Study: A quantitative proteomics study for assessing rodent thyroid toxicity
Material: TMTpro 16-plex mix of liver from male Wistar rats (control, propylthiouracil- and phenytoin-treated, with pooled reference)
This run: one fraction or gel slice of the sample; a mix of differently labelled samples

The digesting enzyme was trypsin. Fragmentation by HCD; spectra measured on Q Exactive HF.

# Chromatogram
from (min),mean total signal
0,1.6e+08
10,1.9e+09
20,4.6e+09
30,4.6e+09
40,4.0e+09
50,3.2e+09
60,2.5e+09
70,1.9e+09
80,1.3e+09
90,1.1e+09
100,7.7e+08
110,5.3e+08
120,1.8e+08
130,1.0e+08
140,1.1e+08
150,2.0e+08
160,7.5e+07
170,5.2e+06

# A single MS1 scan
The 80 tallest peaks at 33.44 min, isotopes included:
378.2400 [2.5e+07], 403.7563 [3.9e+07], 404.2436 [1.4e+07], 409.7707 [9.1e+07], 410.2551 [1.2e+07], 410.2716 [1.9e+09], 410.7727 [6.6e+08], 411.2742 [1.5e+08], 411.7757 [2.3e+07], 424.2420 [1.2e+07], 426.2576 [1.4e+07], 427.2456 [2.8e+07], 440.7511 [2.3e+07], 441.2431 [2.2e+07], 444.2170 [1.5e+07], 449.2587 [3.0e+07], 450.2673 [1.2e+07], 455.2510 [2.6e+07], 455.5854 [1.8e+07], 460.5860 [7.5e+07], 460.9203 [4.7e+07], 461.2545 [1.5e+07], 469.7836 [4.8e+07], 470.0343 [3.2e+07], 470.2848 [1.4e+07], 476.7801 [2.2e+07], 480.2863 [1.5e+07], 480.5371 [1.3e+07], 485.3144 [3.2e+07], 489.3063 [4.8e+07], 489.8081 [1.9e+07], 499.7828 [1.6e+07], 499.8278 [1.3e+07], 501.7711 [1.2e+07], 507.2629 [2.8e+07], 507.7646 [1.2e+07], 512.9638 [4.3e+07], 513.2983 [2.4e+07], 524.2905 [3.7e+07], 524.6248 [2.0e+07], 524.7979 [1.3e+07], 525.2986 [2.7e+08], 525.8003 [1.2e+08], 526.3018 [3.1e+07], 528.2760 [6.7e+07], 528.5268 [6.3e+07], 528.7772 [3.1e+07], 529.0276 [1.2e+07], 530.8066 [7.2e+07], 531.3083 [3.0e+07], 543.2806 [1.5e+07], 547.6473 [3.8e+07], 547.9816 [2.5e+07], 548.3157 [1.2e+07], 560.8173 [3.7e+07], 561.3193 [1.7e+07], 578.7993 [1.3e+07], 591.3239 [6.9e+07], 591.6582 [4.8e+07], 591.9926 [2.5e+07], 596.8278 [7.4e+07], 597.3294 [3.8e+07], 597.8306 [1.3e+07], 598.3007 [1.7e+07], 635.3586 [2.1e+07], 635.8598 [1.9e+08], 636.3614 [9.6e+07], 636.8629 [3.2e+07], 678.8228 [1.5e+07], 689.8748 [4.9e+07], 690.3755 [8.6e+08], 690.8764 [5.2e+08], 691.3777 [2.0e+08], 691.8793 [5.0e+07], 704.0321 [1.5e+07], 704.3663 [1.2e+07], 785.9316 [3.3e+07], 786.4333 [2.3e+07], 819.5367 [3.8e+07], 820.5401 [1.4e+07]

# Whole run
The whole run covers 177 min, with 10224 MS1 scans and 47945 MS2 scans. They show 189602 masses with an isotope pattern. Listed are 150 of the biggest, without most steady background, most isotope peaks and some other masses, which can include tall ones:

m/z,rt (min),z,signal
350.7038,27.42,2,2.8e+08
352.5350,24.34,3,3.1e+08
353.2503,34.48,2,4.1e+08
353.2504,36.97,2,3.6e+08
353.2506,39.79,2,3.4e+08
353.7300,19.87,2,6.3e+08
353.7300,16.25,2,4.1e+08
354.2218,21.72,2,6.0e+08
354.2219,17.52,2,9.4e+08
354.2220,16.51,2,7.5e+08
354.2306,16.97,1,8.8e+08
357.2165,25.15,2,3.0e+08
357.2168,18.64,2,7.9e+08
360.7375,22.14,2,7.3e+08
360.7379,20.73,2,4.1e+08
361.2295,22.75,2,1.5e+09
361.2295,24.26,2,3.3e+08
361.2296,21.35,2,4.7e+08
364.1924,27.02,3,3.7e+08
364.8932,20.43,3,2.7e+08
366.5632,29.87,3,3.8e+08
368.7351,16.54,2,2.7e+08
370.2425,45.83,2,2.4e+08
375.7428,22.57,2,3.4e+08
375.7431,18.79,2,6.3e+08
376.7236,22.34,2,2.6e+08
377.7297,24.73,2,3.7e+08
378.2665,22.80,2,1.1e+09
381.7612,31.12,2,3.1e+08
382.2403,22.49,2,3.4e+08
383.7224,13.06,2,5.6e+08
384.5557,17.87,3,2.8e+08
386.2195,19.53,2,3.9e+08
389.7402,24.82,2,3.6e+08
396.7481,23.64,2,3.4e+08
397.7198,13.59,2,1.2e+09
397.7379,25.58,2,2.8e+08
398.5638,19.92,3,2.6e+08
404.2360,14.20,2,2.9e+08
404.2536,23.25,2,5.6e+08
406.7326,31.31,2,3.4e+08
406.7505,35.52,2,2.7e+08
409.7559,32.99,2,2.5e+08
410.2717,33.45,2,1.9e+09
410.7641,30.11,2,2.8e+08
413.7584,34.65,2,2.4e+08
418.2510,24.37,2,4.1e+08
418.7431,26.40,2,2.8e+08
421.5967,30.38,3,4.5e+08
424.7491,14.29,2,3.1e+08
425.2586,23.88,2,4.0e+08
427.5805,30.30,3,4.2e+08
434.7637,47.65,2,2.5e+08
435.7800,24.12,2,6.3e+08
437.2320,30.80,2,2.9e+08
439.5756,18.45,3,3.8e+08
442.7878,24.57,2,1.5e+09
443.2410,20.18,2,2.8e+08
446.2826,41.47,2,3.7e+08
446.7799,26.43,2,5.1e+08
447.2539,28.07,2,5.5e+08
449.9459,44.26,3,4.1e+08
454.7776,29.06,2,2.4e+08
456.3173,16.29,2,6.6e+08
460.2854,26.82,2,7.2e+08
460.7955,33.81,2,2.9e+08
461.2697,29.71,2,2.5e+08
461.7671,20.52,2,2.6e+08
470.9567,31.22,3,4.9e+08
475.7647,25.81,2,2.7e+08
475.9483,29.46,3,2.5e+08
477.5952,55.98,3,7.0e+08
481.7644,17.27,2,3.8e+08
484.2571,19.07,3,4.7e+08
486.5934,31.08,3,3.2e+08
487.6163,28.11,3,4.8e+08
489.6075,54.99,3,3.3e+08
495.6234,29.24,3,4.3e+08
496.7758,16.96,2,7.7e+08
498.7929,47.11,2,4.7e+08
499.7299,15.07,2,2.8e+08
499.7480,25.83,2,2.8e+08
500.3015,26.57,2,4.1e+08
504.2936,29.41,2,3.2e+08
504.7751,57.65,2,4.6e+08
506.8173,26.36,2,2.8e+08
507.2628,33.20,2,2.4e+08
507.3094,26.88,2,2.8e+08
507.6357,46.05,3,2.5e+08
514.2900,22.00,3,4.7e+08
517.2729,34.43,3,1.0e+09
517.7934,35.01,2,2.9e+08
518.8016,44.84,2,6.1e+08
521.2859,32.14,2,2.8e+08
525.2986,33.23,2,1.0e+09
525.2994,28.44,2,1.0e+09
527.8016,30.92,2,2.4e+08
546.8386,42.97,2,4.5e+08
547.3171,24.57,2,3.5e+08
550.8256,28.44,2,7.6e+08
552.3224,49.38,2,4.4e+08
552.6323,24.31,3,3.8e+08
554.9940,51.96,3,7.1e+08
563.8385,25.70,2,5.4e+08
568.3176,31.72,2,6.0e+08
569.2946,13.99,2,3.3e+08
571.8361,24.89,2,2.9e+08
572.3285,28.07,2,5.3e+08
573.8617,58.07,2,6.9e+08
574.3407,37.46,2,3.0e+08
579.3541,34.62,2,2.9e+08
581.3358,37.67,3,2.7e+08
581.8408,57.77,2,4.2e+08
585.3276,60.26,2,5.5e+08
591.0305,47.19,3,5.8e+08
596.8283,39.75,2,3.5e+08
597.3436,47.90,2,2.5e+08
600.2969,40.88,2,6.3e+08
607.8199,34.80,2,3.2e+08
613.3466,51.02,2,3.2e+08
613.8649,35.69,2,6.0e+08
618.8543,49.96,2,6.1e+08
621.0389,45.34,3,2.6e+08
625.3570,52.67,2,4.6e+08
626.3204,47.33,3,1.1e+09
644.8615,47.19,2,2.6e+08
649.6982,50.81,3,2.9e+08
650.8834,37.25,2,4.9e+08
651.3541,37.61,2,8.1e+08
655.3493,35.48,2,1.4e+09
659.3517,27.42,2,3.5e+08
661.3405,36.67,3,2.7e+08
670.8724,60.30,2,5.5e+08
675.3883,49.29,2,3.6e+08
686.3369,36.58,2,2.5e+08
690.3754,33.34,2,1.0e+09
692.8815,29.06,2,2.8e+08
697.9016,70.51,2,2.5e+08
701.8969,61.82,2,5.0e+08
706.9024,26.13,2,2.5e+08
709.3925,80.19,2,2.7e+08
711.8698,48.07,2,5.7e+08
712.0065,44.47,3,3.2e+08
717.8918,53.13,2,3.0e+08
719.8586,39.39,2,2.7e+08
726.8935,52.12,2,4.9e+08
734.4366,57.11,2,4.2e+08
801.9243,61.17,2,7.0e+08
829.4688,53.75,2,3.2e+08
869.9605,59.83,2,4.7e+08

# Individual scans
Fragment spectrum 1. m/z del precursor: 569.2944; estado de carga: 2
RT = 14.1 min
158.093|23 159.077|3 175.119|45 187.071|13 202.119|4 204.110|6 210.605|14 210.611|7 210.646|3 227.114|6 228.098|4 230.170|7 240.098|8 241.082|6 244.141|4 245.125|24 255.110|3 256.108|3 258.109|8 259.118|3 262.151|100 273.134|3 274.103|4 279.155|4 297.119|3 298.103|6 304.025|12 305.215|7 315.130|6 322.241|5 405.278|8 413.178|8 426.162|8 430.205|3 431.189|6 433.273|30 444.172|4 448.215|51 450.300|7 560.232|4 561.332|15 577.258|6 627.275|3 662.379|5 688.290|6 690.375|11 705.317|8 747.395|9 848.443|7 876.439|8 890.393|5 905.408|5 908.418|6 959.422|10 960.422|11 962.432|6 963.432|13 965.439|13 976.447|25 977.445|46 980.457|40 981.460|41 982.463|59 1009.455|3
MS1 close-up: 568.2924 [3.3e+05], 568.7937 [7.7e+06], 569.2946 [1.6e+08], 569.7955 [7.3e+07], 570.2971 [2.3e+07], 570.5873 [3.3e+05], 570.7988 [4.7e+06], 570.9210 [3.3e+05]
Top hit: (+304.21)-QQEGESR, 99%
Ions assigned: 262.15 -> y2, 448.22 -> y4, 175.12 -> y1, 433.27 -> b1, 245.13 -> y2-17, 158.09 -> y1-17, 561.33 -> b2, 187.07 -> internal-EG, 690.38 -> b3, 747.40 -> b4, 405.28 -> a1, 705.32 -> y6, 876.44 -> b5, 258.11 -> internal-QE, 240.10 -> internal-QE-18, 305.22 -> cleaved tag, 848.44 -> a5, 431.19 -> y4-17, 315.13 -> internal-QEG, 577.26 -> y5, 688.29 -> y6-17, 662.38 -> a3, 274.10 -> internal-GES, 244.14 -> y2-18, 444.17 -> internal-QEGE, 560.23 -> y5-17, 297.12 -> internal-QEG-18, 159.08 -> internal-EG-28, 430.21 -> y4-18

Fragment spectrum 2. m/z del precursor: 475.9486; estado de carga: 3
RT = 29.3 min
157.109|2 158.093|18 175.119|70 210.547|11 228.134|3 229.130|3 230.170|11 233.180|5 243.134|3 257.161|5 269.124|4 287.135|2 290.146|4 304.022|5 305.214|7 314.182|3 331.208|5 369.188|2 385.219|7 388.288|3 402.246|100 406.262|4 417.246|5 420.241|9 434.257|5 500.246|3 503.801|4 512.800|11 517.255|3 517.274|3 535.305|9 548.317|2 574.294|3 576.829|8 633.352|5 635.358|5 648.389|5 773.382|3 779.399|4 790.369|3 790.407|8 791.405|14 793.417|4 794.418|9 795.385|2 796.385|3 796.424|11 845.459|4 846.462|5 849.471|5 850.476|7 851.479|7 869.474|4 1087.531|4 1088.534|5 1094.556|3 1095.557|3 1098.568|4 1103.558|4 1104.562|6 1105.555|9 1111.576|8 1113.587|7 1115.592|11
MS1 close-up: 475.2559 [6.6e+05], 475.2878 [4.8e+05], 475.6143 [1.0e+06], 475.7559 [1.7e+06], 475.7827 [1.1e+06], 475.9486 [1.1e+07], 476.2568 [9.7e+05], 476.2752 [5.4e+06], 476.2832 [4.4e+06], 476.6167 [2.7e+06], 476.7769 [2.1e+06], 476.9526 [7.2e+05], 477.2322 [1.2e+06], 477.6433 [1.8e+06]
Top hit: (+304.21)-DK(+304.21)GDAGVR, 99%
Ions assigned: 402.25 -> y4, 175.12 -> y1, 158.09 -> y1-17, 512.80 -> b4(2+), 420.24 -> b1, 576.83 -> b6(2+), 305.21 -> cleaved tag, 385.22 -> y4-17, 331.21 -> y3, 257.16 -> y2-17, 503.80 -> y7(2+), 314.18 -> y3-17, 574.29 -> y6, 228.13 -> internal-AGV, 500.25 -> y5-17, 517.27 -> y5, 157.11 -> y1-18, 548.32 -> b5(2+)

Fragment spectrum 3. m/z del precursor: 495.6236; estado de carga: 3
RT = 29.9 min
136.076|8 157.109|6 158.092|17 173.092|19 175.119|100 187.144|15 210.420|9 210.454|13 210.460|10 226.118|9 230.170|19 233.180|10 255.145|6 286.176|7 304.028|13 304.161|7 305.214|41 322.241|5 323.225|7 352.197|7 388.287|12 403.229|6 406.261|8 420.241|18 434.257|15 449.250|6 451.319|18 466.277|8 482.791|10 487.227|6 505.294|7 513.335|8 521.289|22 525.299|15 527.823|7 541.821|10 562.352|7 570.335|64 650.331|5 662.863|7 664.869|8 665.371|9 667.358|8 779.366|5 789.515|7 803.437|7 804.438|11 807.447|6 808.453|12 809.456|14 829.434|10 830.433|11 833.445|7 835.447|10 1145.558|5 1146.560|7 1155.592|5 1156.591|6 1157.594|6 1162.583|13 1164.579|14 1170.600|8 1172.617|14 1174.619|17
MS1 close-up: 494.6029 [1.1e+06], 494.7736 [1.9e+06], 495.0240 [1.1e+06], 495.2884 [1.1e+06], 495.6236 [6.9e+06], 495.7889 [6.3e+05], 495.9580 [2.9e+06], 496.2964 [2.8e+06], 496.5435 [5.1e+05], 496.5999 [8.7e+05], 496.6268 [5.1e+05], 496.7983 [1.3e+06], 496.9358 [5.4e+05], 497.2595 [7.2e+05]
Top hit: (+304.21)-TDEK(+304.21)VER, 99%
Ions assigned: 175.12 -> y1, 305.21 -> cleaved tag, 521.29 -> b2, 158.09 -> y1-17, 541.82 -> b4(2+), 482.79 -> y5(2+), 406.26 -> b1, 304.16 -> y2, 403.23 -> y3, 157.11 -> y1-18, 650.33 -> b3

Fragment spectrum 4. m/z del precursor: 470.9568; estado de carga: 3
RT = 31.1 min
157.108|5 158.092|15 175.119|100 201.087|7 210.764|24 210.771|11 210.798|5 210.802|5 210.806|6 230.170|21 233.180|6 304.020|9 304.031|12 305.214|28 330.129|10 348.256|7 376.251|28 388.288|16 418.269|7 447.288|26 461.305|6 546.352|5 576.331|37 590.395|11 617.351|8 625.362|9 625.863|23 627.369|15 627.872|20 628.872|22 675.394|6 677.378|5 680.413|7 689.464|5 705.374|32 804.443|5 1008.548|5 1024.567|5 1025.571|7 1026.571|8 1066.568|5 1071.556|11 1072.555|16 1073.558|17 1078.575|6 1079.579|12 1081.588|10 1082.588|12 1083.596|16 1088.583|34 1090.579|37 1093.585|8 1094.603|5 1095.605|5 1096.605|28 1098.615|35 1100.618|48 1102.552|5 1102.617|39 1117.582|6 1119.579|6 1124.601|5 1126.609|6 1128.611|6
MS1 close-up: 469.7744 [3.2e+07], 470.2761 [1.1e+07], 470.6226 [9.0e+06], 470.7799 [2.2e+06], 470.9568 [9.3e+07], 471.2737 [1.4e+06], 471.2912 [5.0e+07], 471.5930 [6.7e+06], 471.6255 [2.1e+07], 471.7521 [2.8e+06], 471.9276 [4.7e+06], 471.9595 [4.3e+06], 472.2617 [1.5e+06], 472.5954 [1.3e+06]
Top hit: (+304.21)-AAEEVK(+304.21)R, 98%
Ions assigned: 175.12 -> y1, 576.33 -> b3, 705.37 -> b4, 305.21 -> cleaved tag, 376.25 -> b1, 447.29 -> b2, 158.09 -> y1-17, 590.40 -> y2-17, 330.13 -> internal-AEE, 348.26 -> a1, 418.27 -> y4(2+), 804.44 -> b5, 677.38 -> a4, 689.46 -> y3-17, 157.11 -> y1-18

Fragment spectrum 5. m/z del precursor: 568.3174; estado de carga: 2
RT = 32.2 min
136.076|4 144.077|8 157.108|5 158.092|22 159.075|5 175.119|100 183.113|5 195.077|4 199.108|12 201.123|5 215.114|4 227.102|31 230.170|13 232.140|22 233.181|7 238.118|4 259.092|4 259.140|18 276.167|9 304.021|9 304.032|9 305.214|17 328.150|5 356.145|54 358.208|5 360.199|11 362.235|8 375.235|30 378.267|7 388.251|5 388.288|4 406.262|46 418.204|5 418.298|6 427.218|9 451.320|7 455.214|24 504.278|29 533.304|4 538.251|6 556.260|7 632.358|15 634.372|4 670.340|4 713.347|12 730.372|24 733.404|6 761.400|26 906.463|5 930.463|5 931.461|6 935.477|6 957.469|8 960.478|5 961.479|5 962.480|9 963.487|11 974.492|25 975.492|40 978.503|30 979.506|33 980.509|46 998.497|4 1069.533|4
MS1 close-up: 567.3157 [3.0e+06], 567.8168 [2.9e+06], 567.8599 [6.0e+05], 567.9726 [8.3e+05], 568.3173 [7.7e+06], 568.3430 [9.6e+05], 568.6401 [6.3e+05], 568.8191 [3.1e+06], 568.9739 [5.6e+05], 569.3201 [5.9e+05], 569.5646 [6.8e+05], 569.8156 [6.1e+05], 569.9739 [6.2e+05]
Top hit: (+304.21)-TPEEVTR, 98%
Ions assigned: 175.12 -> y1, 356.15 -> internal-PEE, 406.26 -> b1, 375.24 -> y3, 504.28 -> y4, 761.40 -> b4, 730.37 -> y6, 455.21 -> internal-PEEV, 158.09 -> y1-17, 259.14 -> y2-17, 305.21 -> cleaved tag, 632.36 -> b3, 713.35 -> y6-17, 276.17 -> y2, 378.27 -> a1, 556.26 -> internal-PEEVT, 733.40 -> a4, 157.11 -> y1-18, 358.21 -> y3-17

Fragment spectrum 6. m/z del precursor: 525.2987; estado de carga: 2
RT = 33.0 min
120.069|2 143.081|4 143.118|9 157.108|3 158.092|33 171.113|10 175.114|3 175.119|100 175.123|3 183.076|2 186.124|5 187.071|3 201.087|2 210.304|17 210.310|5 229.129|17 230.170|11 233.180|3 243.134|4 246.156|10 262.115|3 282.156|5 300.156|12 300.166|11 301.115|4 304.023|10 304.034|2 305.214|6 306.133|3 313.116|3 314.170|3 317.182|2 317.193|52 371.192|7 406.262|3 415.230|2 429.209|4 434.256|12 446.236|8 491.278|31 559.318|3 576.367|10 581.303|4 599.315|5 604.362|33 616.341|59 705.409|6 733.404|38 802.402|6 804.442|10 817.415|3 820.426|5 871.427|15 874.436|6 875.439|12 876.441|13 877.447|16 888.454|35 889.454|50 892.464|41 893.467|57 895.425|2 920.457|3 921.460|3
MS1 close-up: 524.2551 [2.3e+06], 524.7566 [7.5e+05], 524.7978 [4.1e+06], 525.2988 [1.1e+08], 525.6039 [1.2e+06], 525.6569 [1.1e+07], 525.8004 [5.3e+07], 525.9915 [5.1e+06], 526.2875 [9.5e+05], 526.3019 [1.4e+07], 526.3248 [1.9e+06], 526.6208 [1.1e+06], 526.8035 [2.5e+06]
Top hit: (+304.21)-EGLEAAR, 99%
Ions assigned: 175.12 -> y1, 616.34 -> y6, 317.19 -> y3, 733.40 -> b4, 158.09 -> y1-17, 604.36 -> b3, 491.28 -> b2, 229.13 -> y2-17, 300.16 -> internal-GLE, 434.26 -> b1, 300.17 -> y3-17, 804.44 -> b5, 171.11 -> internal-GL, 246.16 -> y2, 576.37 -> a3, 143.12 -> internal-GL-28, 446.24 -> y4, 371.19 -> internal-GLEA, 305.21 -> cleaved tag, 705.41 -> a4, 599.32 -> y6-17, 243.13 -> internal-LE, 143.08 -> internal-AA, 429.21 -> y4-17, 406.26 -> a1, 559.32 -> y5, 157.11 -> y1-18, 314.17 -> internal-LEA, 201.09 -> internal-EA, 183.08 -> internal-EA-18

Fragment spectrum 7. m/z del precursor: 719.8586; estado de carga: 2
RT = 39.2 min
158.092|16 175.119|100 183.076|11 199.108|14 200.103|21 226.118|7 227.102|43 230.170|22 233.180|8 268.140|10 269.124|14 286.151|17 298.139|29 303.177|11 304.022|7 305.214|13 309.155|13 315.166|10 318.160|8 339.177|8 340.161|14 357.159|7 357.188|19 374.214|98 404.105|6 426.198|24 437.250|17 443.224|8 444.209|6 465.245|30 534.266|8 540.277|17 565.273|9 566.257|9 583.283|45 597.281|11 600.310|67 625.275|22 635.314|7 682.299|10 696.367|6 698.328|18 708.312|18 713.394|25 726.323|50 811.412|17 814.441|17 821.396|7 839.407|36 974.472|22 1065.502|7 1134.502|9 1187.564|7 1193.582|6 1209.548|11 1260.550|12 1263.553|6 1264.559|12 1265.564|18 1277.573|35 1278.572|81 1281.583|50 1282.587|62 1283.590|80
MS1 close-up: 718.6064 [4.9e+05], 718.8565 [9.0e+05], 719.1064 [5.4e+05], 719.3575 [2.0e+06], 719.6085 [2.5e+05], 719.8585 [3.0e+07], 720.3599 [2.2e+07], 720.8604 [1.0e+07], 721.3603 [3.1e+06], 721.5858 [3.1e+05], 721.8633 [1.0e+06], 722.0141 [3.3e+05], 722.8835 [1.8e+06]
Top hit: (+304.21)-C(+57.02)C(+57.02)TLPEAQR, 99%
Ions assigned: 175.12 -> y1, 374.21 -> y3, 600.31 -> y5, 726.32 -> b3, 583.28 -> y5-17, 227.10 -> internal-PE, 839.41 -> b4, 465.25 -> b1, 298.14 -> internal-PEA, 713.39 -> y6, 426.20 -> internal-PEAQ, 625.28 -> b2, 974.47 -> y8, 200.10 -> internal-AQ, 357.19 -> y3-17, 708.31 -> b3-18, 698.33 -> a3, 286.15 -> y2-17, 811.41 -> a4, 437.25 -> a1, 814.44 -> y7, 158.09 -> y1-17, 199.11 -> internal-PE-28, 305.21 -> cleaved tag, 303.18 -> y2, 597.28 -> a2, 821.40 -> b4-18, 1065.50 -> b6, 696.37 -> y6-17

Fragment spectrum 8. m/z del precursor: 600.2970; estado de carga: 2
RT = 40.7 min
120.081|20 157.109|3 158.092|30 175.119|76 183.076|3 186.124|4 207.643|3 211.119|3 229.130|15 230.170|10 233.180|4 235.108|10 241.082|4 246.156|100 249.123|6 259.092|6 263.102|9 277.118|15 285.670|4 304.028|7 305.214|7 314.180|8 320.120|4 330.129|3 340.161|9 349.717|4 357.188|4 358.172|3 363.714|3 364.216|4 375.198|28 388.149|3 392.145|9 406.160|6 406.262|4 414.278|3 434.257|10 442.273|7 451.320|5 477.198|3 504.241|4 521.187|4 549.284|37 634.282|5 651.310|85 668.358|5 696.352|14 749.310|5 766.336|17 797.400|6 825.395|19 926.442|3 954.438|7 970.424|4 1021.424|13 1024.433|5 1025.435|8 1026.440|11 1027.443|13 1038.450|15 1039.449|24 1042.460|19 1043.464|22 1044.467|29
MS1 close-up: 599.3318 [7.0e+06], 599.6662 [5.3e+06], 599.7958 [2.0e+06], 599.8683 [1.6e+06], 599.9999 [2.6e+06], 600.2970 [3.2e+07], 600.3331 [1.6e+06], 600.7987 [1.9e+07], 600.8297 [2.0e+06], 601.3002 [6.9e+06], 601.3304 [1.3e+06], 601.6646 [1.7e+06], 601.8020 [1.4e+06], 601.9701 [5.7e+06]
Top hit: (+304.21)-EDFEEAR, 99%
Ions assigned: 246.16 -> y2, 651.31 -> y5, 175.12 -> y1, 549.28 -> b2, 158.09 -> y1-17, 375.20 -> y3, 120.08 -> imm(F), 825.40 -> b4, 766.34 -> y6, 277.12 -> internal-FE, 229.13 -> y2-17, 696.35 -> b3, 235.11 -> internal-DF-28, 434.26 -> b1, 392.15 -> internal-DFE, 263.10 -> internal-DF, 305.21 -> cleaved tag, 954.44 -> b5, 406.16 -> internal-FEE, 249.12 -> internal-FE-28, 259.09 -> internal-EE, 797.40 -> a4, 749.31 -> y6-17, 668.36 -> a3, 634.28 -> y5-17, 521.19 -> internal-DFEE, 504.24 -> y4, 357.19 -> y3-18, 241.08 -> internal-EE-18, 406.26 -> a1, 157.11 -> y1-18, 358.17 -> y3-17, 926.44 -> a5, 330.13 -> internal-EEA, 388.15 -> internal-FEE-18, 477.20 -> internal-FEEA

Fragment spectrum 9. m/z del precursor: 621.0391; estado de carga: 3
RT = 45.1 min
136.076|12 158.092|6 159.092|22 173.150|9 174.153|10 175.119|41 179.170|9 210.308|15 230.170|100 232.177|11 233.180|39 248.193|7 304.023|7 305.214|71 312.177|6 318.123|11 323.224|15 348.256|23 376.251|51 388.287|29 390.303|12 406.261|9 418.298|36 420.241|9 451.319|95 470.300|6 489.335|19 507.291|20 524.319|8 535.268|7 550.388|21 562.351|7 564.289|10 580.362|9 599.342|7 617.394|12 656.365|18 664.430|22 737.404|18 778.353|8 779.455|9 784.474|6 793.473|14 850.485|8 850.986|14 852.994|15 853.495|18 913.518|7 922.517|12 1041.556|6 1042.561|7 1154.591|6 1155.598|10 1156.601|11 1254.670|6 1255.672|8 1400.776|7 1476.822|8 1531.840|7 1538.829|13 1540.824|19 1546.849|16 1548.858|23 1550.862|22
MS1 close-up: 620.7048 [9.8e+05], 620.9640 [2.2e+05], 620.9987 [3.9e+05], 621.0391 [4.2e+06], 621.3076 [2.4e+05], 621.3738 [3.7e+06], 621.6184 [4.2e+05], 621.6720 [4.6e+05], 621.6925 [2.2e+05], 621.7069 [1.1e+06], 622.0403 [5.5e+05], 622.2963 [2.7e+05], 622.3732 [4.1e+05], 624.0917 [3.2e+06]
Top hit: (+304.21)-AMK(+304.21)EENVK(+304.21), 99%
Ions assigned: 451.32 -> y1, 305.21 -> cleaved tag, 376.25 -> b1, 348.26 -> a1, 664.43 -> y3, 550.39 -> y2, 507.29 -> b2, 656.37 -> b6(2+), 793.47 -> y4, 922.52 -> y5, 599.34 -> b5(2+), 470.30 -> b3(2+)

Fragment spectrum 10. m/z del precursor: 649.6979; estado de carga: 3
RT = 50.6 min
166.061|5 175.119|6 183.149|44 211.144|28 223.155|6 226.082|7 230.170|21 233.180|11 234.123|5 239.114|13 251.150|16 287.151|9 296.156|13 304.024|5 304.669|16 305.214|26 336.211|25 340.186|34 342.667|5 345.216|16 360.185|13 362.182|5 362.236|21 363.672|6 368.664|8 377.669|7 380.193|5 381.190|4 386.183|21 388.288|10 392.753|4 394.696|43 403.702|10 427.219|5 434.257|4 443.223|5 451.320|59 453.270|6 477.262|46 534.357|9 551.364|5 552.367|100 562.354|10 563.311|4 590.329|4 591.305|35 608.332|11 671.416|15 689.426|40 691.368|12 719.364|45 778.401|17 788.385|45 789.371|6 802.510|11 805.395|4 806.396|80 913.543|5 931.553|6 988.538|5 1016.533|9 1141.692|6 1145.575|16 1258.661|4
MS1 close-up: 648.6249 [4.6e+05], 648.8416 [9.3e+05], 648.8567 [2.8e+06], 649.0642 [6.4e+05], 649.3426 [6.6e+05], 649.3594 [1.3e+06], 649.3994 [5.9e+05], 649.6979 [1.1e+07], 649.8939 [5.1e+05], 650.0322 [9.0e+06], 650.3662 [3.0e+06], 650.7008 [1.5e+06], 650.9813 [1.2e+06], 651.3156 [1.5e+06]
Top hit: (+304.21)-GDNQSPIELHTK(+304.21), 99%
Ions assigned: 552.37 -> y2, 806.40 -> b5, 451.32 -> y1, 477.26 -> b2, 788.39 -> b5-18, 719.36 -> b4, 183.15 -> internal-PI-28, 689.43 -> y3, 591.31 -> b3, 340.19 -> internal-PIE, 211.14 -> internal-PI, 305.21 -> cleaved tag, 336.21 -> y3-18(2+), 362.24 -> b1, 778.40 -> a5, 345.22 -> y3(2+), 251.15 -> internal-LH, 1145.58 -> b8, 671.42 -> y3-18, 239.11 -> internal-HT, 691.37 -> a4, 802.51 -> y4, 1016.53 -> b7, 534.36 -> y2-18, 931.55 -> y5, 1141.69 -> y7, 223.16 -> internal-LH-28, 789.37 -> b5-17, 453.27 -> internal-PIEL, 427.22 -> internal-SPIE, 380.19 -> internal-ELH, 913.54 -> y5-18, 988.54 -> a7, 362.18 -> internal-ELH-18, 1258.66 -> b9, 563.31 -> a3, 590.33 -> internal-PIELH, 392.75 -> y4-18(2+)

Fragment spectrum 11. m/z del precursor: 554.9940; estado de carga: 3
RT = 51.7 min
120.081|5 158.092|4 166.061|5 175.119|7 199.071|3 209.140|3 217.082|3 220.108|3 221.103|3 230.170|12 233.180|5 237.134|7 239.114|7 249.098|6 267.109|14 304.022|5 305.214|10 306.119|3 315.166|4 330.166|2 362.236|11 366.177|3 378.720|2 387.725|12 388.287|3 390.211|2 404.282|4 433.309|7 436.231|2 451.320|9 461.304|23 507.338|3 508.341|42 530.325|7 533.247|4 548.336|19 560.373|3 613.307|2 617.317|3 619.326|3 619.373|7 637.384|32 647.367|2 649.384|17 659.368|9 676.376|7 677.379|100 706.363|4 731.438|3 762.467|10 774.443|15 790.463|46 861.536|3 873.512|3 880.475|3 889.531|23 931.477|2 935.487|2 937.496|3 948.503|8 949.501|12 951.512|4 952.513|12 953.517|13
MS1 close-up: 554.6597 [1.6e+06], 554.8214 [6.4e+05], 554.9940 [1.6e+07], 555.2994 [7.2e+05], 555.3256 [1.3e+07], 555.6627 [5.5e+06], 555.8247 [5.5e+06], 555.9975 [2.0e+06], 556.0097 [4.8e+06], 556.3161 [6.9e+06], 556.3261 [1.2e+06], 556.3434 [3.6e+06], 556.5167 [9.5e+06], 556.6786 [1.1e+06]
Top hit: (+304.21)-GVSEIVHEGK(+304.21), 99%
Ions assigned: 677.38 -> b4, 790.46 -> b5, 508.34 -> y2, 637.38 -> y3, 889.53 -> b6, 461.30 -> b2, 548.34 -> b3, 649.38 -> a4, 774.44 -> y4, 267.11 -> internal-HE, 387.73 -> y4(2+), 362.24 -> b1, 762.47 -> a5, 305.21 -> cleaved tag, 451.32 -> y1, 659.37 -> b4-18, 237.13 -> internal-VH, 530.33 -> b3-18, 239.11 -> internal-HE-28, 433.31 -> a2, 619.37 -> y3-18, 249.10 -> internal-HE-18, 366.18 -> internal-VHE, 217.08 -> internal-SE, 861.54 -> a6, 199.07 -> internal-SE-18, 873.51 -> y5, 209.14 -> internal-VH-28, 330.17 -> internal-SEI, 378.72 -> y4-18(2+)
Probable co-eluting peptide: (+304.21)-VGVNGFGR (2+), giving 175.12 -> y1, 436.23 -> y4, 560.37 -> b3, 706.36 -> y7, 731.44 -> b5

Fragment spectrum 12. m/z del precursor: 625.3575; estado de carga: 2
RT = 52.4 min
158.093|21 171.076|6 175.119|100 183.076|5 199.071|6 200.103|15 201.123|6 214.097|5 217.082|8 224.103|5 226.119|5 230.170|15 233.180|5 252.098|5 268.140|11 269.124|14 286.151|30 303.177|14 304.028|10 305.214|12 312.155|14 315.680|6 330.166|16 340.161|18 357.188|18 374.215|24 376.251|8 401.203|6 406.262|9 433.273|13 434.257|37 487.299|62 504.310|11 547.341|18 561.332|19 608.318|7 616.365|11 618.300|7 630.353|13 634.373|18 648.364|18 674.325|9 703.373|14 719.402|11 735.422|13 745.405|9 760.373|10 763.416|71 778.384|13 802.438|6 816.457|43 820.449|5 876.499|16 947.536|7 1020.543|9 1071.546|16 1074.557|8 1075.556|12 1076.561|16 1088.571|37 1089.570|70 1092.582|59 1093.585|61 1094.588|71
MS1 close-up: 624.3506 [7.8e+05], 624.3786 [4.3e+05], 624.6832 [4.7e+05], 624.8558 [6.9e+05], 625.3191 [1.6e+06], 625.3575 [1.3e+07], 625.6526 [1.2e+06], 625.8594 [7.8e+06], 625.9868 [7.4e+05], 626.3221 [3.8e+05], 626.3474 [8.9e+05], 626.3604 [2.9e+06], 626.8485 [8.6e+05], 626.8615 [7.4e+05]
Top hit: (+304.21)-ELSEIAQR, 99%
Ions assigned: 175.12 -> y1, 763.42 -> b4, 487.30 -> y4, 816.46 -> y7, 434.26 -> b1, 286.15 -> y2-17, 374.22 -> y3, 158.09 -> y1-17, 634.37 -> b3, 357.19 -> y3-17, 547.34 -> b2, 876.50 -> b5, 330.17 -> internal-LSE, 200.10 -> internal-AQ, 312.16 -> internal-LSE-18, 703.37 -> y6, 303.18 -> y2, 735.42 -> a4, 305.21 -> cleaved tag, 616.37 -> b3-18, 406.26 -> a1, 745.41 -> b4-18, 217.08 -> internal-SE, 947.54 -> b6, 199.07 -> internal-SE-18, 401.20 -> internal-SEIA, 201.12 -> internal-LS

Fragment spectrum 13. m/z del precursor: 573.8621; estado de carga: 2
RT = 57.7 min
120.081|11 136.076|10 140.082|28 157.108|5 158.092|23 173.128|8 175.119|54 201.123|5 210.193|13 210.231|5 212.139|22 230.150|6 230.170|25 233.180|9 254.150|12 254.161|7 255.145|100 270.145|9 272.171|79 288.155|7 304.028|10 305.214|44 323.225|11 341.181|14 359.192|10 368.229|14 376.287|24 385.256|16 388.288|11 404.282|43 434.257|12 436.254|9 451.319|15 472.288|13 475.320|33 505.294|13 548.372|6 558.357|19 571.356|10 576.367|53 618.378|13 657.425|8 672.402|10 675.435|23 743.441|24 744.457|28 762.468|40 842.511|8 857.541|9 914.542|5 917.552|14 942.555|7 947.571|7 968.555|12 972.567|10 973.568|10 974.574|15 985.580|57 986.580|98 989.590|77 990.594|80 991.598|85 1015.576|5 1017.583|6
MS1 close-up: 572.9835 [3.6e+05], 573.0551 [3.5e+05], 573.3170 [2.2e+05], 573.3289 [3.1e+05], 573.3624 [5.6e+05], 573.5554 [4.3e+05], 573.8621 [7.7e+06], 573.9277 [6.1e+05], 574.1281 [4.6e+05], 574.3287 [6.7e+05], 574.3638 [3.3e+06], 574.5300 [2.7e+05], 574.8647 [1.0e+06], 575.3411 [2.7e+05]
Top hit: (+304.21)-VATVSLPR, 99%
Ions assigned: 255.15 -> y2-17, 272.17 -> y2, 175.12 -> y1, 576.37 -> b3, 305.21 -> cleaved tag, 404.28 -> b1, 762.47 -> b5, 475.32 -> b2, 744.46 -> b5-18, 743.44 -> y7, 376.29 -> a1, 158.09 -> y1-17, 675.44 -> b4, 558.36 -> b3-18, 385.26 -> y3, 368.23 -> y3-17, 472.29 -> y4, 672.40 -> y6, 571.36 -> y5, 359.19 -> internal-ATVS, 857.54 -> b6-18, 270.15 -> internal-TVS-18, 657.43 -> b4-18, 173.13 -> internal-TV-28, 254.16 -> y2-18, 288.16 -> internal-TVS, 548.37 -> a3, 157.11 -> y1-18, 201.12 -> internal-TV

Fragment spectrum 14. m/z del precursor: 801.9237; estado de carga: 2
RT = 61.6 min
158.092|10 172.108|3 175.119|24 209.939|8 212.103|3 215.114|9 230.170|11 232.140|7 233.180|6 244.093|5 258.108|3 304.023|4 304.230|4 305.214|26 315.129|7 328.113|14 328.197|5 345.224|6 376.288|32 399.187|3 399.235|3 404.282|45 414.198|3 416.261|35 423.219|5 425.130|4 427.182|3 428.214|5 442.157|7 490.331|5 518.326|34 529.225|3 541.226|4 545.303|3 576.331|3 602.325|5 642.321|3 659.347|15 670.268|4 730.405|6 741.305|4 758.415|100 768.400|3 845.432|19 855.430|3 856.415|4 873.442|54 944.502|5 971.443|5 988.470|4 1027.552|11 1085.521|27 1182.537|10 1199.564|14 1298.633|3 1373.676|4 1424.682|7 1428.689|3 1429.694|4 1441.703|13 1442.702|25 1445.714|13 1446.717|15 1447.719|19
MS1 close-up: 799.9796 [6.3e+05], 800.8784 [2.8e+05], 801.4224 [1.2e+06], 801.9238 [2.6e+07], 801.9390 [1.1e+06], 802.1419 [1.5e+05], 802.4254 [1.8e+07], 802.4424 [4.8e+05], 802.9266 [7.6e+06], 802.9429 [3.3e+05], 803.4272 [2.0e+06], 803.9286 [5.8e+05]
Top hit: (+304.21)-VNPDDVGGEALGR, 99%
Ions assigned: 758.42 -> y8, 873.44 -> y9, 404.28 -> b1, 416.26 -> y4, 518.33 -> b2, 376.29 -> a1, 1085.52 -> y11, 305.21 -> cleaved tag, 175.12 -> y1, 845.43 -> b5, 659.35 -> y7, 1199.56 -> y12, 328.11 -> internal-PDD, 158.09 -> y1-17, 1182.54 -> y12-17, 215.11 -> y2-17, 442.16 -> internal-NPDD, 232.14 -> y2, 315.13 -> internal-GGEA, 730.41 -> b4, 345.22 -> y3, 328.20 -> y3-17, 490.33 -> a2, 602.33 -> y6, 944.50 -> b6, 244.09 -> internal-GGE, 971.44 -> y10-17, 856.42 -> y9-17, 988.47 -> y10, 541.23 -> internal-PDDVGG, 258.11 -> internal-GEA, 427.18 -> internal-PDDV, 545.30 -> y5, 399.24 -> y4-17, 855.43 -> y9-18, 642.32 -> y7-17, 212.10 -> internal-NP

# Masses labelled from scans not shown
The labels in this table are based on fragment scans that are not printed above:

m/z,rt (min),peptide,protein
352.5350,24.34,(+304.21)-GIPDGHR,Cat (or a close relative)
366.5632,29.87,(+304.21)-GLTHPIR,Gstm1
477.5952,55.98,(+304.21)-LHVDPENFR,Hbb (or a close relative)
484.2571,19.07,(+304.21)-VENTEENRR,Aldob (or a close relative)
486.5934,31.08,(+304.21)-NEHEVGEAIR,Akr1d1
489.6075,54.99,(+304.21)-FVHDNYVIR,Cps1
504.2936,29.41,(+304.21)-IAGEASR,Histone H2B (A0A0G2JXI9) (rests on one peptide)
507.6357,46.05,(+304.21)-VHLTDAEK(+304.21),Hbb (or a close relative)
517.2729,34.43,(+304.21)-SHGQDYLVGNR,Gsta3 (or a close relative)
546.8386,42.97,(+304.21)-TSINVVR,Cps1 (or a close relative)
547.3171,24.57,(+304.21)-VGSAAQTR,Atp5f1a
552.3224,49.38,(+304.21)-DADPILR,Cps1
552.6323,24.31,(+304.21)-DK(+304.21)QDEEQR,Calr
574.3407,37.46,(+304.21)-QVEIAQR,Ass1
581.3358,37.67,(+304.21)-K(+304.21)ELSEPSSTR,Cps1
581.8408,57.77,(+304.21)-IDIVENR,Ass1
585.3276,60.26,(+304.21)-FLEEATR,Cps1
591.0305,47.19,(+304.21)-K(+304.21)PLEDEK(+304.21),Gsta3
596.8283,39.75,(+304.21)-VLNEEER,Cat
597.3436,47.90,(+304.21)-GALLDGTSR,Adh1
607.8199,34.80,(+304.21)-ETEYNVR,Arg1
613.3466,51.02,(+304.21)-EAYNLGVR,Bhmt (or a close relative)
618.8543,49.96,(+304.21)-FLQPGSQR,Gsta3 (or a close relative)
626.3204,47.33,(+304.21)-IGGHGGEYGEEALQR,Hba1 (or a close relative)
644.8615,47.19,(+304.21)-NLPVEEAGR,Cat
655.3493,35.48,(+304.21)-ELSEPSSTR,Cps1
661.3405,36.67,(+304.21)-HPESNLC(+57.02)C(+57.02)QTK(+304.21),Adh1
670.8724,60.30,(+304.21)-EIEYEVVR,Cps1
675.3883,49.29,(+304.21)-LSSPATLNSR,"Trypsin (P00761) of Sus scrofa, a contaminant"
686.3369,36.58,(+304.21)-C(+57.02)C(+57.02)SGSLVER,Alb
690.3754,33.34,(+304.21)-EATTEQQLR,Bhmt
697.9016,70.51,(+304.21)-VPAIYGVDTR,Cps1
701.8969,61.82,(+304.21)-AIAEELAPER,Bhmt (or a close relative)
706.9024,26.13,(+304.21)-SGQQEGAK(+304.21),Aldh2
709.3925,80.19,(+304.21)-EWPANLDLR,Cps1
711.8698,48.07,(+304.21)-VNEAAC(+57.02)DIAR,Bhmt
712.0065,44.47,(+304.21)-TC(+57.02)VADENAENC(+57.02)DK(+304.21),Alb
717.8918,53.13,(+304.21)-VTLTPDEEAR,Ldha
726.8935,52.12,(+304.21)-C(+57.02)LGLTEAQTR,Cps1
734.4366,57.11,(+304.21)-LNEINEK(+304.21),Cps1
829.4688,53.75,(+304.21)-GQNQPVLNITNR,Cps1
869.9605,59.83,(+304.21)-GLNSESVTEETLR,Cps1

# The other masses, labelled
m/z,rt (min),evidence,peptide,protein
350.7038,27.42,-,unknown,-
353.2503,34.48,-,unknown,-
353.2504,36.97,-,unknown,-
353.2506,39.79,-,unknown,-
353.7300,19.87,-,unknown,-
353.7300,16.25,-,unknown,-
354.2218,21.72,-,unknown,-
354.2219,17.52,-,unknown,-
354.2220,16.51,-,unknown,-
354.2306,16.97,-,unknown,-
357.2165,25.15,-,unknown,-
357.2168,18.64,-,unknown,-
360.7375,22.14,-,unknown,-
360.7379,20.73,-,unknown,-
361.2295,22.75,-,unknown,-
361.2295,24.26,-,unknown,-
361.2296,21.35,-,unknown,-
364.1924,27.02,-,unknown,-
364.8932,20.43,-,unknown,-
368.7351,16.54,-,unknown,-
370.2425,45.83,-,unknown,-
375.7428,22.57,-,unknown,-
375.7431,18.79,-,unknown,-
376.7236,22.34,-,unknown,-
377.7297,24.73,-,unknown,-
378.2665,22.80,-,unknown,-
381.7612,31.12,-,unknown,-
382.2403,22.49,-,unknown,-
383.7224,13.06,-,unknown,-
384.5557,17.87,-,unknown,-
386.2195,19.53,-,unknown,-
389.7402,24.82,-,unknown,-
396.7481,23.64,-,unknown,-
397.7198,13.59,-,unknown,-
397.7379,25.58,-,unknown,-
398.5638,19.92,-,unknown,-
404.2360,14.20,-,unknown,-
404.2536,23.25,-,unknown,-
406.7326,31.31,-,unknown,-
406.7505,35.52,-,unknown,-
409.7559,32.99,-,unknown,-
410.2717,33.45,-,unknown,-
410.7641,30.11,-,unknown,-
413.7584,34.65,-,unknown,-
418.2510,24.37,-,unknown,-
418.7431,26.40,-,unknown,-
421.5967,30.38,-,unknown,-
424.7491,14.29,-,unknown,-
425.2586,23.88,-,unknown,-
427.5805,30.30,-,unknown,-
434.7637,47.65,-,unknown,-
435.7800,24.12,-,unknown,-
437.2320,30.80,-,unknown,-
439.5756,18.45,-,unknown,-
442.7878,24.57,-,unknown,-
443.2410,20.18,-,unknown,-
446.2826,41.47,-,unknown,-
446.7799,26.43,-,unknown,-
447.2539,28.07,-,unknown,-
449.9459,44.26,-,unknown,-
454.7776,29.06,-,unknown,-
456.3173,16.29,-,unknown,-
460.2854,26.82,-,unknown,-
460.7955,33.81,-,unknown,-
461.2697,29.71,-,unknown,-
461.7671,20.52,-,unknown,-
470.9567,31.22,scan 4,(+304.21)-AAEEVK(+304.21)R,Dbi
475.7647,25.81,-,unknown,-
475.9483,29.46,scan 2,(+304.21)-DK(+304.21)GDAGVR,Bdh1
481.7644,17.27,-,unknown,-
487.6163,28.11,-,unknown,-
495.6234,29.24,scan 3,(+304.21)-TDEK(+304.21)VER,Mgst1
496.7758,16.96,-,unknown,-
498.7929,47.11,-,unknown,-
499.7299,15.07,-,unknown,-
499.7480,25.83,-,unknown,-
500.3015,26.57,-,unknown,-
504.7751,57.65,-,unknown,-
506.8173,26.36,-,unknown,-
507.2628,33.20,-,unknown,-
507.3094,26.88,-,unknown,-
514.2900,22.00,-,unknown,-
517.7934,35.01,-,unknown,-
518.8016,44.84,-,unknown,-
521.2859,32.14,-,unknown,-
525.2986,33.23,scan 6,(+304.21)-EGLEAAR,Bhmt
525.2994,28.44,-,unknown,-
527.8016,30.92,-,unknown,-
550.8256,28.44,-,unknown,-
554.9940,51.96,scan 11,(+304.21)-GVSEIVHEGK(+304.21),Fabp1
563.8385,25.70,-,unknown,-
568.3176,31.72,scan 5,(+304.21)-TPEEVTR,Arg1
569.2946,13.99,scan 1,(+304.21)-QQEGESR,Ldha (or a close relative)
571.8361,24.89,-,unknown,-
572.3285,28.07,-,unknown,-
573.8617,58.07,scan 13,(+304.21)-VATVSLPR,"Trypsin (P00761) of Sus scrofa, a contaminant"
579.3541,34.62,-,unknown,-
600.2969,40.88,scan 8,(+304.21)-EDFEEAR,Ass1
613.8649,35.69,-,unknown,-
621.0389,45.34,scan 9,(+304.21)-AMK(+304.21)EENVK(+304.21),Cps1
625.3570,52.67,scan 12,(+304.21)-ELSEIAQR,Aldob
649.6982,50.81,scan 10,(+304.21)-GDNQSPIELHTK(+304.21),Ca3
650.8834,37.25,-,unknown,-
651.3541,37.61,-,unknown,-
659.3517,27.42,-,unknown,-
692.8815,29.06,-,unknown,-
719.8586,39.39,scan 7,(+304.21)-C(+57.02)C(+57.02)TLPEAQR,Alb
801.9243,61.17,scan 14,(+304.21)-VNPDDVGGEALGR,Hbb (or a close relative)

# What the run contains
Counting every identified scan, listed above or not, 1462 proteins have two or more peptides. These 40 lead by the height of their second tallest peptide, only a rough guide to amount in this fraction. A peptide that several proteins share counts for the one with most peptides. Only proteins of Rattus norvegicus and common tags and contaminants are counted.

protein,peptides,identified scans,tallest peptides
"Betaine--homocysteine S-methyltransferase 1 (Bhmt, O09171)",43,119,1.0e+09 1.0e+09 5.7e+08
"Hemoglobin subunit beta-1 (Hbb, P02091)",15,51,7.0e+08 7.0e+08 2.5e+08
"Glutathione S-transferase alpha-3 (Gsta3, P04904)",18,80,1.0e+09 6.1e+08 5.8e+08
"Carbamoyl-phosphate synthase [ammonia], mitochondrial (Cps1, P07756)",119,410,1.4e+09 5.5e+08 5.5e+08
"Fructose-bisphosphate aldolase B (Aldob, P00884)",28,100,4.7e+08 4.6e+08 2.3e+08
"Argininosuccinate synthase (Ass1, P09034)",41,93,6.3e+08 4.2e+08 4.1e+08
"Trypsin (P00761, Sus scrofa), a common contaminant",9,24,6.9e+08 3.6e+08 3.3e+07
"Arginase-1 (Arg1, P07824)",20,38,6.0e+08 3.2e+08 1.5e+08
"Catalase (Cat, P04762)",35,71,3.5e+08 3.1e+08 2.6e+08
"Calreticulin (Calr, P18418)",20,33,3.8e+08 3.1e+08 8.1e+07
"L-lactate dehydrogenase A chain (Ldha, P04642)",20,38,3.3e+08 3.0e+08 1.9e+08
"Albumin (Alb, P02770)",49,105,3.2e+08 2.7e+08 2.5e+08
"Alcohol dehydrogenase 1 (Adh1, P06757)",22,43,2.7e+08 2.5e+08 1.5e+08
"Hemoglobin subunit alpha-1/2 (Hba1, P01946)",15,31,1.1e+09 2.4e+08 1.5e+08
"Carbonic anhydrase 3 (Ca3, P14141)",21,37,2.9e+08 2.2e+08 1.7e+08
"Actin, cytoplasmic 1 (Actb, P60711)",23,53,3.7e+08 2.0e+08 1.6e+08
"Aldehyde dehydrogenase, mitochondrial (Aldh2, P11884)",27,46,2.5e+08 2.0e+08 1.9e+08
"Delta-1-pyrroline-5-carboxylate dehydrogenase, mitochondrial (Aldh4a1, P0C2X9)",21,37,2.1e+08 2.0e+08 7.5e+07
"ATP synthase F(1) complex subunit alpha, mitochondrial (Atp5f1a, P15999)",42,101,3.5e+08 1.9e+08 1.3e+08
"Aldo-keto reductase family 1 member D1 (Akr1d1, P31210)",16,25,3.2e+08 1.8e+08 7.6e+07
"Acyl-CoA-binding protein (Dbi, P11030)",7,11,4.9e+08 1.7e+08 1.4e+07
"Glutathione S-transferase Mu 1 (Gstm1, P04905)",20,64,3.8e+08 1.6e+08 1.3e+08
"Ribosome-binding protein 1 (Rrbp1, F1M853)",70,95,1.7e+08 1.5e+08 3.6e+07
"Protein disulfide-isomerase (P4hb, P04785)",28,50,1.8e+08 1.5e+08 1.1e+08
Histone H2B type 1 (Q00715),5,13,1.8e+08 1.5e+08 9.2e+07
"Glutamate dehydrogenase 1, mitochondrial (Glud1, P10860)",39,96,1.8e+08 1.4e+08 1.3e+08
"60 kDa heat shock protein, mitochondrial (Hspd1, P63039)",26,85,1.4e+08 1.4e+08 1.1e+08
"Glutathione S-transferase Mu 2 (Gstm2, P08010)",23,60,2.9e+08 1.4e+08 1.4e+08
"Fatty acid-binding protein, liver (Fabp1, P02692)",10,167,7.1e+08 1.3e+08 1.0e+08
"Elongation factor 1-alpha 1 (Eef1a1, P62630)",23,57,1.7e+08 1.3e+08 7.7e+07
"Heat shock protein HSP 90-beta (Hsp90ab1, P34058)",31,47,1.5e+08 1.3e+08 1.0e+08
"Heat shock cognate 71 kDa protein (Hspa8, P63018)",25,42,1.4e+08 1.3e+08 9.5e+07
"Cytochrome P450 2C7 (Cyp2c7, P05179)",20,35,2.3e+08 1.2e+08 6.2e+07
"Hydroxymethylglutaryl-CoA synthase, mitochondrial (Hmgcs2, P22791)",27,65,1.8e+08 1.1e+08 6.8e+07
"3-ketoacyl-CoA thiolase, mitochondrial (Acaa2, P13437)",29,48,2.0e+08 1.1e+08 5.3e+07
"Adenosylhomocysteinase (Ahcy, P10760)",21,31,1.3e+08 1.1e+08 4.5e+07
"Epoxide hydrolase 1 (Ephx1, P07687)",20,28,1.2e+08 1.1e+08 7.7e+07
"S-adenosylmethionine synthase isoform type-1 (Mat1a, P13444)",15,20,1.1e+08 1.0e+08 5.7e+07
"Peroxiredoxin-1 (Prdx1, Q63716)",12,20,1.2e+08 9.7e+07 5.0e+07
"Carboxylesterase 1D (Ces1d, P16303)",26,39,1.2e+08 9.5e+07 7.7e+07